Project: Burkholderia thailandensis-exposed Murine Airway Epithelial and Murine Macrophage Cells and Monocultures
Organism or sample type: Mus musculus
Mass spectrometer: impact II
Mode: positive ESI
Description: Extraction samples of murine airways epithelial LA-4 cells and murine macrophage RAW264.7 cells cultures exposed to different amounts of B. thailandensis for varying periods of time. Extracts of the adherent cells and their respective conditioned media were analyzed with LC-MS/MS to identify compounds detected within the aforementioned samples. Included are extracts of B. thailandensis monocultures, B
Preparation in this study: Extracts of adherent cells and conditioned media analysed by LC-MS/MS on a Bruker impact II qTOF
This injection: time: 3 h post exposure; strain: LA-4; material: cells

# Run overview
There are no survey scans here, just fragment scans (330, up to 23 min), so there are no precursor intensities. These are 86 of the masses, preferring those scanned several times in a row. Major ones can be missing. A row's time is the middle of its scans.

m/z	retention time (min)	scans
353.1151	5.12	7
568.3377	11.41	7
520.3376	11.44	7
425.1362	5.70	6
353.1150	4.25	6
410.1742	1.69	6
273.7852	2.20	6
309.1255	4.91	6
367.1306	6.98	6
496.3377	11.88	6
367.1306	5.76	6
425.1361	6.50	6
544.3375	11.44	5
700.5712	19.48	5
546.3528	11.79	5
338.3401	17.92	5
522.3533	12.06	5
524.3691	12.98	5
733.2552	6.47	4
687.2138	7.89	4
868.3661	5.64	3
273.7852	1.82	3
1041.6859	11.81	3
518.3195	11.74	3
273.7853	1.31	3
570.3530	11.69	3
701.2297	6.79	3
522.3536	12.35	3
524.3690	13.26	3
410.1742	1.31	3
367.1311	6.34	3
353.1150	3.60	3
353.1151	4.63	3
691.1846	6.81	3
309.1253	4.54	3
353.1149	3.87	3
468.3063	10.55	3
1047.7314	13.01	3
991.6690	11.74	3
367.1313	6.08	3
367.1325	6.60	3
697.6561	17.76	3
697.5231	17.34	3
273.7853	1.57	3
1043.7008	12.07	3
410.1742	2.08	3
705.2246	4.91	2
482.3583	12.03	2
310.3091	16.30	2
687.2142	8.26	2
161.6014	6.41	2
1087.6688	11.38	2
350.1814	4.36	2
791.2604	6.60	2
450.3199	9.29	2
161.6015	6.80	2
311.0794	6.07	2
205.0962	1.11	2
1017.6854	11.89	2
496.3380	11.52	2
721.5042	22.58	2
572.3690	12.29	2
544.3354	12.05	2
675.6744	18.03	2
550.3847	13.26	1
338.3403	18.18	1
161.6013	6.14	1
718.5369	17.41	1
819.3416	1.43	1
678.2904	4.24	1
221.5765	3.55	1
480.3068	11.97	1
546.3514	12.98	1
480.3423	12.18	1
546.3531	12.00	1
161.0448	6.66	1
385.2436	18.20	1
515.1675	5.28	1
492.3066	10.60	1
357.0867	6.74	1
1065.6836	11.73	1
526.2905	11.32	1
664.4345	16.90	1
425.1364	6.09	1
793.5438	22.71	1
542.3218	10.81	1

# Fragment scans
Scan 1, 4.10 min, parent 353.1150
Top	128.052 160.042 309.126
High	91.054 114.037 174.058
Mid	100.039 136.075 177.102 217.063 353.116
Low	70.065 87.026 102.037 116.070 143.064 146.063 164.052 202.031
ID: Likely Benzylpenicilloic acid, CC1(C)SC(C(NC(=O)Cc2ccccc2)C(=O)O)NC1C(=O)O (C16H20N2O5S, [M+H]+). Estimated probability 0.70.
Assigned peaks:
  353.116: C16H21N2O5S+ precursor
  309.126: C15H21N2O3S+
  217.063: C8H13N2O3S+
  177.102: C10H13N2O+
  174.058: C7H12NO2S+
  160.042: C6H10NO2S+ (piece *C1NC(C(=O)O)C(C)(C)S1)
  146.063: C6H12NOS+
  136.075: C8H10NO+ (piece *NC(=O)Cc1ccccc1)
  128.052: C6H10NS+
  114.037: C5H8NS+
  102.037: C4H8NS+
  100.039: C4H6NO2+
  91.054: C7H7+ benzyl/tropylium
  87.026: C4H7S+
Ranked candidates for C16H20N2O5S [M+H]+:
  70% Benzylpenicilloic acid, CC1(C)SC(C(NC(=O)Cc2ccccc2)C(=O)O)NC1C(=O)O
  7% CC1(C)C(C(=O)O)N2C(=O)C(NC(=O)Cc3ccccc3)C2[SH]1O
  23% none of these

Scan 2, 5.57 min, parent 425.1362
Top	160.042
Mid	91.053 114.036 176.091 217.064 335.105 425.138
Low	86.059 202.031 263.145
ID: [M+H]+ of C19H24N2O7S; a weak lead is Furbucillin, CC(C)CC(OC(=O)c1ccco1)C(=O)NC1C(=O)N2C1SC(C)(C)C2C(=O)O or something close to it. This scan alone may not settle the call. Estimated probability 0.64.
Assigned peaks:
  425.138: C19H25N2O7S+ precursor
  335.105: C16H19N2O4S+
  263.145: C16H23OS+
  202.031: C11H8NOS+
  176.091: C7H14NO4+
  160.042: C6H10NO2S+
  114.036: C5H8NS+
  91.053: C7H7+
  86.059: C4H8NO+

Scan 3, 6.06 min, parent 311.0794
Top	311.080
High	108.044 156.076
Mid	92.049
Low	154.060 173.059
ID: C12H14N4O4S, seen as [M+H]+. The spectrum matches Sulfadimethoxine, COc1cc(NS(=O)(=O)c2ccc(N)cc2)nc(OC)n1 (MSI level 2). Compound class: Benzenoids > Benzene and substituted derivatives.
Assigned peaks:
  311.080: C12H15N4O4S+ precursor
  156.076: C6H10N3O2+ (piece *Nc1cc(OC)nc(OC)n1)
  154.060: C6H8N3O2+ (piece *Nc1cc(OC)nc(OC)n1)
  108.044: C6H6NO+
  92.049: C6H6N+ (piece *c1ccc(N)cc1)

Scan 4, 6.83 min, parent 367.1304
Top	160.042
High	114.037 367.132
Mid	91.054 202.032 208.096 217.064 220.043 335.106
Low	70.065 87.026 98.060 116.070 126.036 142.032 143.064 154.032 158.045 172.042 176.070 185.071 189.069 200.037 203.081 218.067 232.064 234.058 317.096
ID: Likely COC(=O)C(NC(=O)Cc1ccccc1)C1NC(C(=O)O)C(C)(C)S1 (C17H22N2O5S, [M+H]+). Estimated probability 0.70.
Assigned peaks:
  367.132: C17H23N2O5S+ precursor
  335.106: C16H19N2O4S+
  232.064: C9H14NO4S+ (piece *C(C(=O)OC)C1NC(C(=O)O)C(C)(C)S1)
  220.043: C11H10NO2S+
  208.096: C11H14NO3+ (piece *C(NC(=O)Cc1ccccc1)C(=O)OC)
  203.081: C11H11N2O2+
  202.032: C11H8NOS+
  200.037: C8H10NO3S+
  185.071: C11H9N2O+
  176.070: C10H10NO2+
  172.042: C7H10NO2S+
  160.042: C6H10NO2S+ (piece *C1NC(C(=O)O)C(C)(C)S1)
  143.064: C6H11N2S+
  116.070: C5H10NO2+
  114.037: C5H8NS+
  91.054: C7H7+ benzyl/tropylium
  87.026: C4H7S+
  70.065: C4H8N+
Ranked candidates for C17H22N2O5S [M+H]+:
  70% COC(=O)C(NC(=O)Cc1ccccc1)C1NC(C(=O)O)C(C)(C)S1
  30% none of these

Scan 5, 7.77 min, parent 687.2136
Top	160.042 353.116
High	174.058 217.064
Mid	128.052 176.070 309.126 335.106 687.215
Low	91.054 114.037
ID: [M+H]+ of C32H38N4O9S2; a weak lead is CC1(C)SC(C(NC(=O)Cc2ccccc2)C(=O)N2C(C(NC(=O)Cc3ccccc3)C(=O)O)SC(C)(C)C2C(=O)O)NC1C(=O)O or something close to it. Estimated probability 0.52.
Assigned peaks:
  687.215: C32H39N4O9S2+ precursor
  217.064: C16H9O+
  176.070: C10H10NO2+
  174.058: C7H12NO2S+
  160.042: C6H10NO2S+
  128.052: C6H10NS+
  114.037: C5H8NS+
  91.054: C7H7+

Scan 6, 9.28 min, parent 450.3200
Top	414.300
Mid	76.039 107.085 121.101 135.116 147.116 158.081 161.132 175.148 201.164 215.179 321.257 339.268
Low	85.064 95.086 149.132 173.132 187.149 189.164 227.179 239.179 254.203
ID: [M+H]+ of C26H43NO5. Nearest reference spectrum Glycoursodeoxycholic acid, C1CC(O)CC2CC(O)C3C(CCC4(C)C(C(C)CCC(=O)NCC(=O)O)CCC34)C12C; the fit is partial, so an isomer is as likely. The spectrum does not separate it from glycodeoxycholic acid (CC(CCC(=O)NCC(=O)O)C1CCC2C3CCC4CC(O)CCC4(C)C3CC(O)C12C). (Lipids and lipid-like molecules / Steroids and steroid derivatives).
Assigned peaks:
  414.300: C26H40NO3+
  339.268: C24H35O+
  321.257: C24H33+
  239.179: C18H23+
  227.179: C17H23+
  215.179: C16H23+
  201.164: C15H21+
  189.164: C14H21+
  175.148: C13H19+
  173.132: C13H17+
  161.132: C12H17+
  158.081: C7H12NO3+
  149.132: C11H17+
  147.116: C11H15+
  135.116: C10H15+
  121.101: C9H13+
  107.085: C8H11+
  95.086: C7H11+
  85.064: C5H9O+
  76.039: C2H6NO2+

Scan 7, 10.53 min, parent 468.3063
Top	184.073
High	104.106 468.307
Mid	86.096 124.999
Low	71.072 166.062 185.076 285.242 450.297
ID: Fragments are those of a lysophosphatidylcholine. Mass fits LPC 14:0, C22H46NO7P, as [M+H]+.
Assigned peaks:
  468.307: C22H47NO7P+ precursor
  166.062: C5H13NO3P+
  124.999: C2H6O4P+
  104.106: C5H14NO+
  86.096: C5H12N+

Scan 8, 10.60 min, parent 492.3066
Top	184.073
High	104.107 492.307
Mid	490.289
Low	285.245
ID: Probably LPC 16:2, C24H46NO7P, as [M+H]+. Estimated probability 0.82.
Assigned peaks:
  492.307: C24H47NO7P+ precursor
  104.107: C5H14NO+

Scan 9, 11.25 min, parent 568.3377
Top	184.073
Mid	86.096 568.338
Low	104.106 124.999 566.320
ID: Fragments are those of a lysophosphatidylcholine. Mass fits LPC 22:6, C30H50NO7P, as [M+H]+.
Assigned peaks:
  568.338: C30H51NO7P+ precursor
  124.999: C2H6O4P+
  86.096: C5H12N+

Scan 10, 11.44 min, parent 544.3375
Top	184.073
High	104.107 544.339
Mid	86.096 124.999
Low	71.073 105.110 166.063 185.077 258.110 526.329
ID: Lipid: LPC 20:4 (C28H50NO7P, [M+H]+).
Assigned peaks:
  544.339: C28H51NO7P+ precursor
  166.063: C5H13NO3P+
  124.999: C2H6O4P+
  104.107: C5H14NO+
  86.096: C5H12N+

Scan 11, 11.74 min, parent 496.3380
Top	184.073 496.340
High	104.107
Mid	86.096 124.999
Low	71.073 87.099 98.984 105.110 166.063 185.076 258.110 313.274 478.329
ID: Level 3: LPC 16:0 | C24H50NO7P | [M+H]+.
Assigned peaks:
  496.340: C24H51NO7P+ precursor
  478.329: C24H49NO6P+
  166.063: C5H13NO3P+
  124.999: C2H6O4P+
  104.107: C5H14NO+
  86.096: C5H12N+

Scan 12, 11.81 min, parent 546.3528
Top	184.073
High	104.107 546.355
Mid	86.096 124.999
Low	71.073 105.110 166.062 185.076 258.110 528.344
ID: Fragments are those of a lysophosphatidylcholine. Mass fits LPC 20:3, C28H52NO7P, as [M+H]+.
Assigned peaks:
  546.355: C28H53NO7P+ precursor
  124.999: C2H6O4P+
  104.107: C5H14NO+
  86.096: C5H12N+

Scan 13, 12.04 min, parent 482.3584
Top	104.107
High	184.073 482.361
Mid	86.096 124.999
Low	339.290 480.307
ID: Probably LPC O-16:0, C24H52NO6P, as [M+H]+. Estimated probability 0.73.
Assigned peaks:
  482.361: C24H53NO6P+ precursor
  124.999: C2H6O4P+
  104.107: C5H14NO+
  86.096: C5H12N+

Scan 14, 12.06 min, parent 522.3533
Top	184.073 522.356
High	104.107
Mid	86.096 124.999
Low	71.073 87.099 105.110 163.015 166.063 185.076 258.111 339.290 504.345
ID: [M+H]+ of LPC 18:1, C26H52NO7P (rule-based lipid annotation). The chain is known only by its carbons and double bonds.
Assigned peaks:
  522.356: C26H53NO7P+ precursor
  166.063: C5H13NO3P+
  124.999: C2H6O4P+
  104.107: C5H14NO+
  86.096: C5H12N+

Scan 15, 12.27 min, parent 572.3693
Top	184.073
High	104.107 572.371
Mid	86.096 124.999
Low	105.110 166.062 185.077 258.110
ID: Level 3: LPC 22:4 | C30H54NO7P | [M+H]+.
Assigned peaks:
  572.371: C30H55NO7P+ precursor
  124.999: C2H6O4P+
  104.107: C5H14NO+
  86.096: C5H12N+

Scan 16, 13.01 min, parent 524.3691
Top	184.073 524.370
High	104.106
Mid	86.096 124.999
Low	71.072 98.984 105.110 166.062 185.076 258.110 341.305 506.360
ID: Level 3: LPC 18:0 | C26H54NO7P | [M+H]+.
Assigned peaks:
  524.370: C26H55NO7P+ precursor
  166.062: C5H13NO3P+
  124.999: C2H6O4P+
  104.106: C5H14NO+
  86.096: C5H12N+

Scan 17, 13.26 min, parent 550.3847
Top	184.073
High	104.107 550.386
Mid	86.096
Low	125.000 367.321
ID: Lipid: LPC 20:1 (C28H56NO7P, [M+H]+).
Assigned peaks:
  550.386: C28H57NO7P+ precursor
  125.000: C2H6O4P+
  104.107: C5H14NO+
  86.096: C5H12N+

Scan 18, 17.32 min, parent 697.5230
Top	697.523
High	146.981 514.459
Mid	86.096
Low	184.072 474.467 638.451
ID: [M+Na]+ of SM 32:1;O2, C37H75N2O6P. Estimated probability 0.97.
Assigned peaks:
  697.523: C37H75N2NaO6P+ precursor
  638.451: C34H66NNaO6P+
  474.467: C32H60NO+
  146.981: C2H5NaO4P+
  86.096: C5H12N+

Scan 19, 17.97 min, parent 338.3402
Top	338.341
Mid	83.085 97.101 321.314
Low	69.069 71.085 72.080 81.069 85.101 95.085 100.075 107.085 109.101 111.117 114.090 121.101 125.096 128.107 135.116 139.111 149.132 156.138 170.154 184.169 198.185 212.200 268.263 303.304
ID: Level 3: C22H43NO | [M+H]+ | FA 22:1 amide or isomer. Class: fatty acid amide.
Assigned peaks:
  338.341: C22H44NO+ precursor
  321.314: C22H41O+
  303.304: C22H39+
  212.200: C13H26NO+
  198.185: C12H24NO+
  184.169: C11H22NO+
  170.154: C10H20NO+
  156.138: C9H18NO+
  149.132: C11H17+
  139.111: C9H15O+
  135.116: C10H15+
  128.107: C7H14NO+
  125.096: C8H13O+
  121.101: C9H13+
  114.090: C6H12NO+
  111.117: C8H15+
  109.101: C8H13+
  107.085: C8H11+
  100.075: C5H10NO+
  97.101: C7H13+
  95.085: C7H11+
  85.101: C6H13+
  83.085: C6H11+
  81.069: C6H9+
  71.085: C5H11+
  69.069: C5H9+

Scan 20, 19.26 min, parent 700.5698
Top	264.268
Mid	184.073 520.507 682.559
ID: [M+H]+ of HexCer 34:1;O2, C40H77NO8. Estimated probability 1.00.
Assigned peaks:
  682.559: C40H76NO7+
  520.507: C34H66NO2+
  264.268: C18H34N+

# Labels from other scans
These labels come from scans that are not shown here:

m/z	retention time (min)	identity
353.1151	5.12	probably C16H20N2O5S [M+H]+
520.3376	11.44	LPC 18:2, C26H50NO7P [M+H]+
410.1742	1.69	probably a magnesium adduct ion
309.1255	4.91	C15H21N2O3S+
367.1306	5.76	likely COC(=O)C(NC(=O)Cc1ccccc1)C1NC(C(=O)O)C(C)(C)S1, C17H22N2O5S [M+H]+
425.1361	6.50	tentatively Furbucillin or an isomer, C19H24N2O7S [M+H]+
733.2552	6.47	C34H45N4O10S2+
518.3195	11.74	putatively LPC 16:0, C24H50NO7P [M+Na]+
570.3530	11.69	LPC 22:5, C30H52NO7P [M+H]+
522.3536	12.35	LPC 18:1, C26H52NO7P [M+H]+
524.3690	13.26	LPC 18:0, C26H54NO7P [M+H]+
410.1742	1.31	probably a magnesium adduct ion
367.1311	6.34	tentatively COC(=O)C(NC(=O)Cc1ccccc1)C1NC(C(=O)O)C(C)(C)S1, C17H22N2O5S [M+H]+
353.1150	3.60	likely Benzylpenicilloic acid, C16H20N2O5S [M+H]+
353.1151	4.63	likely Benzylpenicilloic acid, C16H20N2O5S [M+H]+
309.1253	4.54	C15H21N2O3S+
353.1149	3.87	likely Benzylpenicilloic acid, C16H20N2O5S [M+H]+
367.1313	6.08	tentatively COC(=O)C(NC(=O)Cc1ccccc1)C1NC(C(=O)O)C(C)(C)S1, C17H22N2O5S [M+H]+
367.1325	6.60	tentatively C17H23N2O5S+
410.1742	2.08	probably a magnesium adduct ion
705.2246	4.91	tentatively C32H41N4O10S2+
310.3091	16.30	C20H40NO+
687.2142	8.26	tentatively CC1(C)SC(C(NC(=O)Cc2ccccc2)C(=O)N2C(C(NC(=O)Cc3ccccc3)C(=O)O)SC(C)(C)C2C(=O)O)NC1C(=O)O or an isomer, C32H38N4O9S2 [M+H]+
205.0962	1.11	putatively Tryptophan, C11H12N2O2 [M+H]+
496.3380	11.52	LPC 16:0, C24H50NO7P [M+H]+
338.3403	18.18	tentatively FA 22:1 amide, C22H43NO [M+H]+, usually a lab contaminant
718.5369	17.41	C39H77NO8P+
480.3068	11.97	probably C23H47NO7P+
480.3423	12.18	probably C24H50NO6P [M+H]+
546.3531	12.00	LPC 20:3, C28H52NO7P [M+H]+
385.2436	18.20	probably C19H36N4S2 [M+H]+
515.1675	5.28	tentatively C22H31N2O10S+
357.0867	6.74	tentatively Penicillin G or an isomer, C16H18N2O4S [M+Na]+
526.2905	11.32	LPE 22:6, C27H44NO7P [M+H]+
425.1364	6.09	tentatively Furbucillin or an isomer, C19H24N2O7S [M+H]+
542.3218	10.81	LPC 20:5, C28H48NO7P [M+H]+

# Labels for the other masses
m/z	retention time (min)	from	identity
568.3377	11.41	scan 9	LPC 22:6, C30H50NO7P [M+H]+
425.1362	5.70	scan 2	tentatively Furbucillin or an isomer, C19H24N2O7S [M+H]+
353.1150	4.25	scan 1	likely Benzylpenicilloic acid, C16H20N2O5S [M+H]+
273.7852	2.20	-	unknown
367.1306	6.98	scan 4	likely COC(=O)C(NC(=O)Cc1ccccc1)C1NC(C(=O)O)C(C)(C)S1, C17H22N2O5S [M+H]+
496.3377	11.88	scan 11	LPC 16:0, C24H50NO7P [M+H]+
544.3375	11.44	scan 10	LPC 20:4, C28H50NO7P [M+H]+
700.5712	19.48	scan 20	HexCer 34:1;O2, C40H77NO8 [M+H]+
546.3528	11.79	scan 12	LPC 20:3, C28H52NO7P [M+H]+
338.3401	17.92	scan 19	tentatively FA 22:1 amide or an isomer, C22H43NO [M+H]+, usually a lab contaminant
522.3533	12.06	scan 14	LPC 18:1, C26H52NO7P [M+H]+
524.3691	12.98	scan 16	LPC 18:0, C26H54NO7P [M+H]+
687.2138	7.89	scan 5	tentatively CC1(C)SC(C(NC(=O)Cc2ccccc2)C(=O)N2C(C(NC(=O)Cc3ccccc3)C(=O)O)SC(C)(C)C2C(=O)O)NC1C(=O)O or an isomer, C32H38N4O9S2 [M+H]+
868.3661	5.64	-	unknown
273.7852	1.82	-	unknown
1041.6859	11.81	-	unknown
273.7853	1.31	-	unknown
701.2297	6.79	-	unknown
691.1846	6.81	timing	probably [2M+Na]+ of the molecule that gives 357.0867 (tentatively Penicillin G or an isomer)
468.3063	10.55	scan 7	LPC 14:0, C22H46NO7P [M+H]+
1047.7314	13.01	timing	probably [2M+H]+ of the molecule that gives 524.3691 (LPC 18:0)
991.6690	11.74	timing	probably [2M+H]+ of the molecule that gives 518.3195 (putatively LPC 16:0)
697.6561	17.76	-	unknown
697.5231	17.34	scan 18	SM 32:1;O2, C37H75N2O6P [M+Na]+
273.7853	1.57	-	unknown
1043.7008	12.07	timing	probably [2M+H]+ of the molecule that gives 522.3533 (LPC 18:1)
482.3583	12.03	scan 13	likely LPC O-16:0, C24H52NO6P [M+H]+
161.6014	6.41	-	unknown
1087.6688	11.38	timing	probably [2M+H]+ of the molecule that gives 544.3375 (LPC 20:4)
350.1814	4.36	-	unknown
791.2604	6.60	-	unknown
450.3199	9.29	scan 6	tentatively Glycoursodeoxycholic acid or an isomer, C26H43NO5 [M+H]+
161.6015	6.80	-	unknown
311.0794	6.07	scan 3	putatively Sulfadimethoxine, C12H14N4O4S [M+H]+, often an added standard
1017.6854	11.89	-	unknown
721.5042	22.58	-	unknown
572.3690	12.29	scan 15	LPC 22:4, C30H54NO7P [M+H]+
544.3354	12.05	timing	probably [M+Na]+ of the molecule that gives 522.3533 (LPC 18:1)
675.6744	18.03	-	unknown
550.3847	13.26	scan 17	LPC 20:1, C28H56NO7P [M+H]+
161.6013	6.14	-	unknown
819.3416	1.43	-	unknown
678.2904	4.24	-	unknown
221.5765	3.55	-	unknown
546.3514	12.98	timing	probably [M+Na]+ of the molecule that gives 524.3691 (LPC 18:0)
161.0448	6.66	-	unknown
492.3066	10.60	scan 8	likely LPC 16:2, C24H46NO7P [M+H]+
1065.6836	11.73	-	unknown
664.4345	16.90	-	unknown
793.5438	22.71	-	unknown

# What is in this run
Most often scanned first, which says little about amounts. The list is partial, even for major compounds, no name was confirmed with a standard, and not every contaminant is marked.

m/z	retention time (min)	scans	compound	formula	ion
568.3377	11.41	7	LPC 22:6	C30H50NO7P	[M+H]+
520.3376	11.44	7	LPC 18:2	C26H50NO7P	[M+H]+
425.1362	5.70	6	tentatively Furbucillin or an isomer	C19H24N2O7S	[M+H]+
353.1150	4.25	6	likely Benzylpenicilloic acid	C16H20N2O5S	[M+H]+
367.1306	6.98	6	likely COC(=O)C(NC(=O)Cc1ccccc1)C1NC(C(=O)O)C(C)(C)S1	C17H22N2O5S	[M+H]+
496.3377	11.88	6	LPC 16:0	C24H50NO7P	[M+H]+
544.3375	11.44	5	LPC 20:4	C28H50NO7P	[M+H]+
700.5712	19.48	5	HexCer 34:1;O2	C40H77NO8	[M+H]+
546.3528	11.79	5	LPC 20:3	C28H52NO7P	[M+H]+
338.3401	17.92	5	tentatively FA 22:1 amide or an isomer, usually a lab contaminant	C22H43NO	[M+H]+
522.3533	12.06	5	LPC 18:1	C26H52NO7P	[M+H]+
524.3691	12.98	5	LPC 18:0	C26H54NO7P	[M+H]+
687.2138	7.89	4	tentatively CC1(C)SC(C(NC(=O)Cc2ccccc2)C(=O)N2C(C(NC(=O)Cc3ccccc3)C(=O)O)SC(C)(C)C2C(=O)O)NC1C(=O)O or an isomer	C32H38N4O9S2	[M+H]+
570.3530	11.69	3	LPC 22:5	C30H52NO7P	[M+H]+
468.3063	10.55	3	LPC 14:0	C22H46NO7P	[M+H]+
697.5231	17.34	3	SM 32:1;O2	C37H75N2O6P	[M+Na]+
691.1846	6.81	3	tentatively Penicillin G or an isomer	C16H18N2O4S	probably [2M+Na]+
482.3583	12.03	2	likely LPC O-16:0	C24H52NO6P	[M+H]+
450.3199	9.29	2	tentatively Glycoursodeoxycholic acid or an isomer	C26H43NO5	[M+H]+
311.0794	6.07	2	putatively Sulfadimethoxine, often an added standard	C12H14N4O4S	[M+H]+
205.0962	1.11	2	putatively Tryptophan	C11H12N2O2	[M+H]+
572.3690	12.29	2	LPC 22:4	C30H54NO7P	[M+H]+
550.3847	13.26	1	LPC 20:1	C28H56NO7P	[M+H]+
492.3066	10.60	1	likely LPC 16:2	C24H46NO7P	[M+H]+
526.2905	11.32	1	LPE 22:6	C27H44NO7P	[M+H]+
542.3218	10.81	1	LPC 20:5	C28H48NO7P	[M+H]+